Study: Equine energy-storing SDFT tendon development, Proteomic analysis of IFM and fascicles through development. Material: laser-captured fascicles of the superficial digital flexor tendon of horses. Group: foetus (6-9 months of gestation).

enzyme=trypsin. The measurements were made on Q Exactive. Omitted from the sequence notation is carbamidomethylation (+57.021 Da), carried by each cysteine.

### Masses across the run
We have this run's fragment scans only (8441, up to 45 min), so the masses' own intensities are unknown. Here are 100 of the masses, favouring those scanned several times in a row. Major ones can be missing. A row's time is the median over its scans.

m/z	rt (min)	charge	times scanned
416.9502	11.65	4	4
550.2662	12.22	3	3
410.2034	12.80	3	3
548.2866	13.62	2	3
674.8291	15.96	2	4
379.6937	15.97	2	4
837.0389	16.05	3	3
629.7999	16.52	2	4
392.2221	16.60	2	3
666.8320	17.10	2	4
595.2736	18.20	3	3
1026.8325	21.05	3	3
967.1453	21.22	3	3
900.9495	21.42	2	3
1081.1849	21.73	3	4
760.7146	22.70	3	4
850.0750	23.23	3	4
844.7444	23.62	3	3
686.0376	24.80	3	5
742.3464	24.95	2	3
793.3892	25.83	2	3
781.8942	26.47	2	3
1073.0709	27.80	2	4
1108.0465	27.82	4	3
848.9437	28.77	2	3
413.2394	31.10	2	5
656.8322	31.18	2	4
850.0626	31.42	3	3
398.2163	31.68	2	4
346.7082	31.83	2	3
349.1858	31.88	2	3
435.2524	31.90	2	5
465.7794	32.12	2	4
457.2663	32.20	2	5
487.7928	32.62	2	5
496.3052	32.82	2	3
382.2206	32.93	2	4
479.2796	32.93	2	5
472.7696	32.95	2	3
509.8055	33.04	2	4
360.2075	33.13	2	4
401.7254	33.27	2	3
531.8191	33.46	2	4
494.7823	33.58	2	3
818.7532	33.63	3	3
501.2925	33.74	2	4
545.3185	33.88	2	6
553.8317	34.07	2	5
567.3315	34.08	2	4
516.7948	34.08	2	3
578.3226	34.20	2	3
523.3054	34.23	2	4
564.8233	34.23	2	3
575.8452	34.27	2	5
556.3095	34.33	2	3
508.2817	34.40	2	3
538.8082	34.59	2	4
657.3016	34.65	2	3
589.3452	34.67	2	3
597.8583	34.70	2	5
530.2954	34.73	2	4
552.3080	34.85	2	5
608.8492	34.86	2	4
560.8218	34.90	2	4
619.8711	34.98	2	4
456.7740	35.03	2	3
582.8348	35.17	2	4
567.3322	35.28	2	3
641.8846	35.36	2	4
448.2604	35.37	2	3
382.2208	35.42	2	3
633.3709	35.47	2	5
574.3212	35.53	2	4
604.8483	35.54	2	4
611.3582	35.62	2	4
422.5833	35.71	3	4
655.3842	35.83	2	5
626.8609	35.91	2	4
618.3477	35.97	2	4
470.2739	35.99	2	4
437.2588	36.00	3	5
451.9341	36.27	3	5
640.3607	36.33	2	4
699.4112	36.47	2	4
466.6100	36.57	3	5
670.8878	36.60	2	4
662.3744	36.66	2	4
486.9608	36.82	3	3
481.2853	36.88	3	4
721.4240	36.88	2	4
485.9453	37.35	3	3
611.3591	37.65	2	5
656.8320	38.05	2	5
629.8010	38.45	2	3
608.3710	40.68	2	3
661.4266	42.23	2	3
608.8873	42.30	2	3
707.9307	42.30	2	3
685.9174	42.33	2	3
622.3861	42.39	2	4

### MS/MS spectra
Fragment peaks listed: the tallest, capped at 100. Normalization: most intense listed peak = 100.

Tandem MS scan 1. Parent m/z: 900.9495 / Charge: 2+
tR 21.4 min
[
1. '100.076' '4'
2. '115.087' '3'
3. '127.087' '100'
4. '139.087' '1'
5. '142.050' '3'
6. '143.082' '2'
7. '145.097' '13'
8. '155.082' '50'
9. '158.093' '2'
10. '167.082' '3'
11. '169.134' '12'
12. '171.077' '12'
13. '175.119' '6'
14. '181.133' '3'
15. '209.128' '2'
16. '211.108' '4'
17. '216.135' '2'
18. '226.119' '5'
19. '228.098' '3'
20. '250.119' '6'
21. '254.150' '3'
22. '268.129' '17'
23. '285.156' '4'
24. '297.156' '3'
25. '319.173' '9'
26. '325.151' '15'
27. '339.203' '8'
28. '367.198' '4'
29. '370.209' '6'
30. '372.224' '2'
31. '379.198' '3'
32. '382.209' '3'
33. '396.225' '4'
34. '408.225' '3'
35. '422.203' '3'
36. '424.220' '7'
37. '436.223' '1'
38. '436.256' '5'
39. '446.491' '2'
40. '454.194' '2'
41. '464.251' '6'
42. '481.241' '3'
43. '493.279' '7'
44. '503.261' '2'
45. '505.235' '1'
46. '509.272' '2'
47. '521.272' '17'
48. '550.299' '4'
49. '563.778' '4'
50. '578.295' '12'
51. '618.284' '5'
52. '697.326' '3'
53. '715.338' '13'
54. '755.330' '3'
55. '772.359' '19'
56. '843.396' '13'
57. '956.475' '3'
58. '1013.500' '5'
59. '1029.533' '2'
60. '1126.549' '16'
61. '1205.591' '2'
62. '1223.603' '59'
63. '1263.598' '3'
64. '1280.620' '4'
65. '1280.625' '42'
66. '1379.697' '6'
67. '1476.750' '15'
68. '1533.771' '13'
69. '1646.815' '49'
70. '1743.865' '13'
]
Best match: GPP[+15.9949]GPVGPP[+15.9949]GLAGPP[+15.9949]GESGR [90%]
From: Collagen type I alpha 1 chain (COL1A1, A0A9L0RB71)
Assigned peaks: 127.087: a2, 143.082: internal-P[+15.9949]G-CO, 155.082: b2, 158.093: y1-NH3, 171.077: internal-P[+15.9949]G, 175.119: y1, 211.108: internal-PP[+15.9949], 226.119: internal-AGP, 250.119: b3-H2O, 254.150: internal-GPV, 268.129: b3, 297.156: a4, 319.173: y3, 325.151: b4, 339.203: internal-LAGP, 367.198: internal-P[+15.9949]GPV, 422.203: b5, 424.220: internal-P[+15.9949]GPVG, 464.251: internal-PP[+15.9949]GPV, 493.279: a6, 503.261: b6-H2O, 505.235: y5, 509.272: internal-PP[+15.9949]GLAG, 521.272: b6, 550.299: a7, 563.778: y12²⁺, 578.295: b7, 618.284: y6, 697.326: y7-H2O, 715.338: y7, 755.330: y8-NH3, 772.359: y8, 843.396: y9, 956.475: y10, 1013.500: y11, 1029.533: b12, 1126.549: y12, 1205.591: y13-H2O, 1223.603: y13, 1263.598: y14-NH3, 1280.625: y14, 1379.697: y15, 1476.750: y16, 1533.771: y17, 1646.815: y18, 1743.865: y19

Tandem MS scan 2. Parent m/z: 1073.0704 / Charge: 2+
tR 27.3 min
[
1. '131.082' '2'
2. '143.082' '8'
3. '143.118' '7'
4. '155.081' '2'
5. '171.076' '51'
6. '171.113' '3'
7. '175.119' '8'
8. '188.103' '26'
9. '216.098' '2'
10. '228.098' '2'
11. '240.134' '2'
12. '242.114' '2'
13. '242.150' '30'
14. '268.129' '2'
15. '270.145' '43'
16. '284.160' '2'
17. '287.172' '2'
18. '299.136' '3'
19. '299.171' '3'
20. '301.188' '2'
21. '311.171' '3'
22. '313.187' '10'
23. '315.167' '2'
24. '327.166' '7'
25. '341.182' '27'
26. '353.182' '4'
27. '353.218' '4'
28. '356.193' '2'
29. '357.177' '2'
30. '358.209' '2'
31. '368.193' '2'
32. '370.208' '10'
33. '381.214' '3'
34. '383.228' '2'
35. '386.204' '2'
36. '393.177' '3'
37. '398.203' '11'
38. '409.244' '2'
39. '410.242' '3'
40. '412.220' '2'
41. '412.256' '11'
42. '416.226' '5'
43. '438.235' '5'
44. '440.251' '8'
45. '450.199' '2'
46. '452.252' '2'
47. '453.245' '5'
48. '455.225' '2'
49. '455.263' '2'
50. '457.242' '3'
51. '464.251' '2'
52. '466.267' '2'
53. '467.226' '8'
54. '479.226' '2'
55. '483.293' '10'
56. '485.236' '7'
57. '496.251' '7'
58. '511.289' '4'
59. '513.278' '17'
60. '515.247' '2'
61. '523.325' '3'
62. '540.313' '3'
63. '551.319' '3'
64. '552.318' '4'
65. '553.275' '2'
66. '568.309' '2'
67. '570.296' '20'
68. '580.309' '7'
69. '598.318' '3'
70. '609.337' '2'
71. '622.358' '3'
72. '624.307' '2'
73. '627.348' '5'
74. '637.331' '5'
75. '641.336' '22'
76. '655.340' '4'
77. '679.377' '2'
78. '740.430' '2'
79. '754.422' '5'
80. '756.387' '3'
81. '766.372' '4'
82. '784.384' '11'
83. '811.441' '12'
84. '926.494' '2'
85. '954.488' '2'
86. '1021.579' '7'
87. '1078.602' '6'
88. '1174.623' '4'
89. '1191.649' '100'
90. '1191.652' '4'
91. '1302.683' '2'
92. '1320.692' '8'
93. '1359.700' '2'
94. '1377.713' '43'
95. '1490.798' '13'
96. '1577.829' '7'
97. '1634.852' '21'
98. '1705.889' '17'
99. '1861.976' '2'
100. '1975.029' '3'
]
Best match: GLP[+15.9949]GVAGSLGEP[+15.9949]GPLGIAGPP[+15.9949]GAR [75%]
From: Collagen type I alpha 2 chain (COL1A2, F6RTI8), if the peptide is right
Assigned peaks: 143.082: internal-P[+15.9949]G-CO, 143.118: a2, 155.081: internal-GP, 171.076: internal-P[+15.9949]G, 171.113: b2, 175.119: y1, 216.098: internal-AGS, 242.114: internal-P[+15.9949]GA, 242.150: internal-GIA, 268.129: internal-P[+15.9949]GP, 270.145: internal-P[+15.9949]GV, 284.160: b3, 299.171: internal-GIAG, 313.187: a4, 315.167: internal-VAGS, 341.182: b4, 381.214: internal-P[+15.9949]GPL, 383.228: internal-LP[+15.9949]GV, 398.203: internal-P[+15.9949]GVAG, 412.256: a5, 416.226: y4, 438.235: internal-P[+15.9949]GPLG, 440.251: b5, 483.293: a6, 485.236: internal-P[+15.9949]GVAGS, 496.251: y5-NH3, 511.289: b6, 513.278: y5, 540.313: a7, 551.319: internal-P[+15.9949]GPLGI, 553.275: y6-NH3, 568.309: b7, 570.296: y6, 624.307: y7-NH3, 627.348: a8, 637.331: b8-H2O, 641.336: y7, 655.340: b8, 754.422: y8, 811.441: y9, 926.494: a11, 954.488: b11, 1021.579: y11, 1078.602: y12, 1174.623: y13-NH3, 1191.649: y13, 1302.683: y14-H2O, 1320.692: y14, 1359.700: y15-H2O, 1377.713: y15, 1490.798: y16, 1577.829: y17, 1634.852: y18, 1705.889: y19, 1861.976: y21, 1975.029: y22

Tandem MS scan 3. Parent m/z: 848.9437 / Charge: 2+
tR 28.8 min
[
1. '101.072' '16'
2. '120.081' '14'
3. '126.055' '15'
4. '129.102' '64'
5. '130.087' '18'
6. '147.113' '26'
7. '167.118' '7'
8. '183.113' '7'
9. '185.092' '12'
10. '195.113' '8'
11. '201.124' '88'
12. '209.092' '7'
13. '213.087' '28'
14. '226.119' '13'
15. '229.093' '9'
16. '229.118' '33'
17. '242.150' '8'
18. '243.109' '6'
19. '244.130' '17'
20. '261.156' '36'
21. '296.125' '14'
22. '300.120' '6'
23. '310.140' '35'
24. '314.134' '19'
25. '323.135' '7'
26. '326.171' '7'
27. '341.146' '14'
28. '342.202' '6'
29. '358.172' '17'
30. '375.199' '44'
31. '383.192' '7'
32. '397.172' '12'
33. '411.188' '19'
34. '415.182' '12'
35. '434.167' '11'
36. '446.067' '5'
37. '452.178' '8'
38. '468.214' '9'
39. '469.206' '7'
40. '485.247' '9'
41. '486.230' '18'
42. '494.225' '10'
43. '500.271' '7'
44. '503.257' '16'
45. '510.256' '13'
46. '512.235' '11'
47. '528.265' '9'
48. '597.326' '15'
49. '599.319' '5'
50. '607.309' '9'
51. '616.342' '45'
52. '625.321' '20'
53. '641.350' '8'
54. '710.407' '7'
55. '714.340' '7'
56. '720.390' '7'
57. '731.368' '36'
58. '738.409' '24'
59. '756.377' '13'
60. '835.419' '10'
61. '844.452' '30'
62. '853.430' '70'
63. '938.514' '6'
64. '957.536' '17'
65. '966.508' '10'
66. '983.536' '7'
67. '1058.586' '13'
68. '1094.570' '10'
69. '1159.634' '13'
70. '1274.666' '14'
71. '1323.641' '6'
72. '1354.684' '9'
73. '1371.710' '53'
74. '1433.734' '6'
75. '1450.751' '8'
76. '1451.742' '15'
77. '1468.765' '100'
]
Best match: DLPPDTTLLDLQNNK [99%]
From: Decorin (DCN, O46542)
Assigned peaks: 101.072: immonium Q, 129.102: y1-H2O, 130.087: y1-NH3, 147.113: y1, 167.118: internal-PP-CO, 185.092: internal-PD-CO, 195.113: internal-PP, 201.124: a2, 213.087: internal-PD, 229.093: internal-NN, 229.118: b2, 242.150: internal-LQ, 243.109: internal-QN, 244.130: y2-NH3, 261.156: y2, 296.125: internal-PDT-H2O, 310.140: internal-PPD, 314.134: internal-PDT, 326.171: b3, 342.202: internal-LLD, 358.172: y3-NH3, 375.199: y3, 411.188: internal-PPDT, 415.182: internal-PDTT, 485.247: y4-H2O, 486.230: y4-NH3, 503.257: y4, 512.235: internal-PPDTT, 528.265: internal-PDTTL, 599.319: y5-NH3, 616.342: y5, 625.321: internal-PPDTTL, 641.350: internal-PDTTLL, 714.340: y6-NH3, 731.368: y6, 835.419: b8-H2O, 844.452: y7, 853.430: b8, 938.514: a9, 957.536: y8, 966.508: b9, 1058.586: y9, 1159.634: y10, 1274.666: y11, 1354.684: y12-NH3, 1371.710: y12, 1450.751: y13-H2O, 1451.742: y13-NH3, 1468.765: y13

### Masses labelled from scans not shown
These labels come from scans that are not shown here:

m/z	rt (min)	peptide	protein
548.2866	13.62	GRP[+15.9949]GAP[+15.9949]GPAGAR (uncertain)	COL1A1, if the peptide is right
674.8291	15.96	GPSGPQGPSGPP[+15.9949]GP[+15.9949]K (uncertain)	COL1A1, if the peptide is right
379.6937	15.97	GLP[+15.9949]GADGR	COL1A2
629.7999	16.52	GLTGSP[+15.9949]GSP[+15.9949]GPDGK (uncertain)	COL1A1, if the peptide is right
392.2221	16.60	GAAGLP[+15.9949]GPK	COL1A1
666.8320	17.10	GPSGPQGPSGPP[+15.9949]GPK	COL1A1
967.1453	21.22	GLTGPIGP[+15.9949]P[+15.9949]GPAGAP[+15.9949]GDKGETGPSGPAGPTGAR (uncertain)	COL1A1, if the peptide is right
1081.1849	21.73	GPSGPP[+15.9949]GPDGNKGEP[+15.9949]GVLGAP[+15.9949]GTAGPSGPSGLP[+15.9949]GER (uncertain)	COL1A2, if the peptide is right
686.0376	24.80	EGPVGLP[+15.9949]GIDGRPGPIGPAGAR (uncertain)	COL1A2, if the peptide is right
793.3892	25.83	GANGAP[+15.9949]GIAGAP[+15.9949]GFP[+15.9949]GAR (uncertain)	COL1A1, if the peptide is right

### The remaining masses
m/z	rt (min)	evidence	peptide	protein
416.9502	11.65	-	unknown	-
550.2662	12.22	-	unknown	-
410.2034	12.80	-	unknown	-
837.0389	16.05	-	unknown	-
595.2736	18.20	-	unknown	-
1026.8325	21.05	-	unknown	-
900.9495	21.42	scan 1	GPP[+15.9949]GPVGPP[+15.9949]GLAGPP[+15.9949]GESGR	COL1A1
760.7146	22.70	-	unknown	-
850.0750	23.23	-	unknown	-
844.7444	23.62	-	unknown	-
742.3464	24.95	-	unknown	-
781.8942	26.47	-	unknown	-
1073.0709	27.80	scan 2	GLP[+15.9949]GVAGSLGEP[+15.9949]GPLGIAGPP[+15.9949]GAR (uncertain)	COL1A2, if the peptide is right
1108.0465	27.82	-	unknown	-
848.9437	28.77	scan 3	DLPPDTTLLDLQNNK	DCN
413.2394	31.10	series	likely a PEG-type polymer or detergent, one of a series 44.026 Da apart in neutral mass	-
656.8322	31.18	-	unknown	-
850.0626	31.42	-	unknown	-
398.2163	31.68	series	likely a PEG-type polymer or detergent, one of a series 44.026 Da apart in neutral mass	-
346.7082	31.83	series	likely a PEG-type polymer or detergent, one of a series 44.026 Da apart in neutral mass	-
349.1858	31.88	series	likely a PEG-type polymer or detergent, one of a series 44.026 Da apart in neutral mass	-
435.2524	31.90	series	likely a PEG-type polymer or detergent, one of a series 44.026 Da apart in neutral mass	-
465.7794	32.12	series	likely a PEG-type polymer or detergent, one of a series 44.026 Da apart in neutral mass	-
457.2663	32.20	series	likely a PEG-type polymer or detergent, one of a series 44.026 Da apart in neutral mass	-
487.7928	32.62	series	likely a PEG-type polymer or detergent, one of a series 44.026 Da apart in neutral mass	-
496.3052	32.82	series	likely a PEG-type polymer or detergent, one of a series 44.026 Da apart in neutral mass	-
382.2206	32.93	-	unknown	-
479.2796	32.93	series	likely a PEG-type polymer or detergent, one of a series 44.026 Da apart in neutral mass	-
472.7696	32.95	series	likely a PEG-type polymer or detergent, one of a series 44.026 Da apart in neutral mass	-
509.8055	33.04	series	likely a PEG-type polymer or detergent, one of a series 44.026 Da apart in neutral mass	-
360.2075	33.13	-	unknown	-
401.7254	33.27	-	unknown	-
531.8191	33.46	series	likely a PEG-type polymer or detergent, one of a series 44.026 Da apart in neutral mass	-
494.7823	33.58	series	likely a PEG-type polymer or detergent, one of a series 44.026 Da apart in neutral mass	-
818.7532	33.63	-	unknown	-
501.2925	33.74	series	likely a PEG-type polymer or detergent, one of a series 44.026 Da apart in neutral mass	-
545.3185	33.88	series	likely a PEG-type polymer or detergent, one of a series 44.026 Da apart in neutral mass	-
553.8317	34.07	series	likely a PEG-type polymer or detergent, one of a series 44.026 Da apart in neutral mass	-
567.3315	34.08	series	likely a PEG-type polymer or detergent, one of a series 44.026 Da apart in neutral mass	-
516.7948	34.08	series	likely a PEG-type polymer or detergent, one of a series 44.026 Da apart in neutral mass	-
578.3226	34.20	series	likely a PEG-type polymer or detergent, one of a series 44.026 Da apart in neutral mass	-
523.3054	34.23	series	likely a PEG-type polymer or detergent, one of a series 44.026 Da apart in neutral mass	-
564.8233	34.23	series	likely a PEG-type polymer or detergent, one of a series 44.026 Da apart in neutral mass	-
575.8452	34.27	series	likely a PEG-type polymer or detergent, one of a series 44.026 Da apart in neutral mass	-
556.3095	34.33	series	likely a PEG-type polymer or detergent, one of a series 44.026 Da apart in neutral mass	-
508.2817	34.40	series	likely a PEG-type polymer or detergent, one of a series 44.026 Da apart in neutral mass	-
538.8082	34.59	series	likely a PEG-type polymer or detergent, one of a series 44.026 Da apart in neutral mass	-
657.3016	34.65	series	likely a PEG-type polymer or detergent, one of a series 44.026 Da apart in neutral mass	-
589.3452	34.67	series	likely a PEG-type polymer or detergent, one of a series 44.026 Da apart in neutral mass	-
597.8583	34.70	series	likely a PEG-type polymer or detergent, one of a series 44.026 Da apart in neutral mass	-
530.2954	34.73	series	likely a PEG-type polymer or detergent, one of a series 44.026 Da apart in neutral mass	-
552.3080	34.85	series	likely a PEG-type polymer or detergent, one of a series 44.026 Da apart in neutral mass	-
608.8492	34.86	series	likely a PEG-type polymer or detergent, one of a series 44.026 Da apart in neutral mass	-
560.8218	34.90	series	likely a PEG-type polymer or detergent, one of a series 44.026 Da apart in neutral mass	-
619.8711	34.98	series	likely a PEG-type polymer or detergent, one of a series 44.026 Da apart in neutral mass	-
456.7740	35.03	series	likely a PEG-type polymer or detergent, one of a series 44.026 Da apart in neutral mass	-
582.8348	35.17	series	likely a PEG-type polymer or detergent, one of a series 44.026 Da apart in neutral mass	-
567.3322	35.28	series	likely a PEG-type polymer or detergent, one of a series 44.026 Da apart in neutral mass	-
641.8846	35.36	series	likely a PEG-type polymer or detergent, one of a series 44.026 Da apart in neutral mass	-
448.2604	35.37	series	likely a PEG-type polymer or detergent, one of a series 44.026 Da apart in neutral mass	-
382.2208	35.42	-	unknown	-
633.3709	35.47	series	likely a PEG-type polymer or detergent, one of a series 44.026 Da apart in neutral mass	-
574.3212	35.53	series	likely a PEG-type polymer or detergent, one of a series 44.026 Da apart in neutral mass	-
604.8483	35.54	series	likely a PEG-type polymer or detergent, one of a series 44.026 Da apart in neutral mass	-
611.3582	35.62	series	likely a PEG-type polymer or detergent, one of a series 44.026 Da apart in neutral mass	-
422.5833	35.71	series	likely a PEG-type polymer or detergent, one of a series 44.026 Da apart in neutral mass	-
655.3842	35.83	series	likely a PEG-type polymer or detergent, one of a series 44.026 Da apart in neutral mass	-
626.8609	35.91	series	likely a PEG-type polymer or detergent, one of a series 44.026 Da apart in neutral mass	-
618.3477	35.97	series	likely a PEG-type polymer or detergent, one of a series 44.026 Da apart in neutral mass	-
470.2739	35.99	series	likely a PEG-type polymer or detergent, one of a series 44.026 Da apart in neutral mass	-
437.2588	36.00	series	likely a PEG-type polymer or detergent, one of a series 44.026 Da apart in neutral mass	-
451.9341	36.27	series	likely a PEG-type polymer or detergent, one of a series 44.026 Da apart in neutral mass	-
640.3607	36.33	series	likely a PEG-type polymer or detergent, one of a series 44.026 Da apart in neutral mass	-
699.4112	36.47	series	likely a PEG-type polymer or detergent, one of a series 44.026 Da apart in neutral mass	-
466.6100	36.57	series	likely a PEG-type polymer or detergent, one of a series 44.026 Da apart in neutral mass	-
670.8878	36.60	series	likely a PEG-type polymer or detergent, one of a series 44.026 Da apart in neutral mass	-
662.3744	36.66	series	likely a PEG-type polymer or detergent, one of a series 44.026 Da apart in neutral mass	-
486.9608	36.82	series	likely a PEG-type polymer or detergent, one of a series 44.026 Da apart in neutral mass	-
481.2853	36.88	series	likely a PEG-type polymer or detergent, one of a series 44.026 Da apart in neutral mass	-
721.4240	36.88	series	likely a PEG-type polymer or detergent, one of a series 44.026 Da apart in neutral mass	-
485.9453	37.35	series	likely a PEG-type polymer or detergent, one of a series 44.026 Da apart in neutral mass	-
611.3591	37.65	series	likely a PEG-type polymer or detergent, one of a series 44.026 Da apart in neutral mass	-
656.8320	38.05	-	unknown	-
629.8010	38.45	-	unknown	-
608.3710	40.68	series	likely a PEG-type polymer or detergent, one of a series 44.026 Da apart in neutral mass	-
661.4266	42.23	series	likely a PEG-type polymer or detergent, one of a series 44.026 Da apart in neutral mass	-
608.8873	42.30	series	likely a PEG-type polymer or detergent, one of a series 44.026 Da apart in neutral mass	-
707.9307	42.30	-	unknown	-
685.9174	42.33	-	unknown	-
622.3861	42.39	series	likely a PEG-type polymer or detergent, one of a series 44.026 Da apart in neutral mass	-

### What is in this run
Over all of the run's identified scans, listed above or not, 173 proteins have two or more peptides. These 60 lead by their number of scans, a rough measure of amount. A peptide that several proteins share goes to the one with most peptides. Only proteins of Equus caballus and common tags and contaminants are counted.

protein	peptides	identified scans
Collagen type I alpha 1 chain (COL1A1, A0A9L0RB71)	89	458
Collagen type I alpha 2 chain (COL1A2, F6RTI8)	81	294
Collagen alpha-1(XII) chain (COL12A1, A0A3Q2HPX3)	108	156
Collagen alpha-3(VI) chain (COL6A3, A0A5F5PTP6)	89	114
Collagen alpha-1(XIV) chain (COL14A1, A0A9L0RD15)	66	105
Albumin (ALB, P35747)	50	83
Vimentin (VIM, F7B5C4)	35	49
Decorin (DCN, O46542)	24	42
Serotransferrin (TF, P27425)	31	40
Actin, cytoplasmic 1 (ACTB, P60708)	18	33
Collagen alpha-1(VI) chain (COL6A1, A0A3Q2KM06)	23	32
Alpha-fetoprotein (AFP, P49066)	22	28
Prelamin-A/C (LMNA, A0A9L0R6R8)	24	26
Collagen alpha-2(VI) chain (COL6A2, A0A9L0T114)	23	25
Serpin H1 (SERPINH1, A0A9L0RZN5)	17	20
Annexin (ANXA2, A0A9L0RJG1)	16	19
Biglycan (BGN, O46403)	11	17
Collagen type V alpha 2 chain (COL5A2, A0A9L0RVK7)	13	16
Keratocan (KERA, A0A3Q2H3R3)	10	16
Protein disulfide-isomerase (P4HB, A0A9L0RNA6)	13	15
Collagen type II alpha 1 chain (COL2A1, A0A5F5PIB7)	11	15
Fibromodulin (FMOD, A2Q126)	7	15
Cytoskeleton associated protein 4 (CKAP4, F6VUR4)	13	14
Endoplasmic reticulum chaperone BIP (HSPA5, F6YG82)	13	13
Keratin, type I cytoskeletal 10 (KRT10, P13645, Homo sapiens), a common contaminant	12	13
phosphopyruvate hydratase (ENO1, A0A3Q2IEM4)	12	13
Mimecan (OGN, F6PVJ6)	12	13
Elongation factor 1-alpha 1 (EEF1A1, A2Q0Z0)	9	13
Galectin (A0A9L0RP68)	7	13
Tubulin alpha chain (TUBA1A, A0A3Q2GY21)	9	12
Keratin, type II cytoskeletal 1 (KRT1, P04264, Homo sapiens), a common contaminant	10	11
Annexin (ANXA5, A0A3Q2I5B6)	10	11
Histone H4 (A0A9L0RSJ9)	8	11
Trypsin (P00761, Sus scrofa), a common contaminant	4	11
Serpin family F member 1 (SERPINF1, A0A9L0TIY3)	10	10
Procollagen C-endopeptidase enhancer (PCOLCE, F6WZ69)	9	10
Serpin family A member 1 (SERPINA1, A0A5F5PRE7)	8	10
H2A clustered histone 19 (A0A9L0RJJ9)	7	10
Annexin A1 (ANXA1, Q8HZM6)	9	9
Annexin (ANXA6, A0A3Q2HQZ9)	9	9
Myosin-10 (MYH10, A0A9L0SC87)	8	9
Collagen type XI alpha 1 chain (COL11A1, A0A5F5PZG0)	7	9
Histone H2B (H2AC8, A0A9L0R2L2)	7	9
Tubulin beta chain (TUBB, A0A3Q2HLJ4)	6	9
Pyruvate kinase (PKM, A0A3Q2I196)	8	8
Collagen type V alpha 1 chain (COL5A1, A0A5F5PRZ7)	6	8
Alpha-2-HS-glycoprotein (AHSG, A0A5F5Q0V8)	6	8
Hemoglobin subunit beta (HBB, P02062)	4	8
Tropomyosin alpha-4 chain (TPM4, P02561)	7	7
Keratin, type II cytoskeletal 2 epidermal (KRT2, P35908, Homo sapiens), a common contaminant	7	7
Tenascin XB (TNXB, A0A9L0RCA7)	7	7
Hemoglobin subunit alpha (HBA, P01958)	6	7
Keratin, type I cytoskeletal 9 (KRT9, P35527, Homo sapiens), a common contaminant	6	7
Peroxiredoxin-1 (PRDX1, F6S6J4)	6	7
C-type lectin domain family 3 member B (CLEC3B, A0A3Q2GT53)	5	7
Heat shock protein HSP 90-alpha (HSP90AA1, Q9GKX7)	6	6
AHNAK nucleoprotein (AHNAK, A0A3Q2HJF2)	6	6
Collagen alpha-2(XI) chain (COL11A2, A0A9L0SVZ6)	6	6
Cartilage intermediate layer protein 2 (CILP2, F7CCP9)	6	6
Asporin (ASPN, A0A9L0SRJ6)	6	6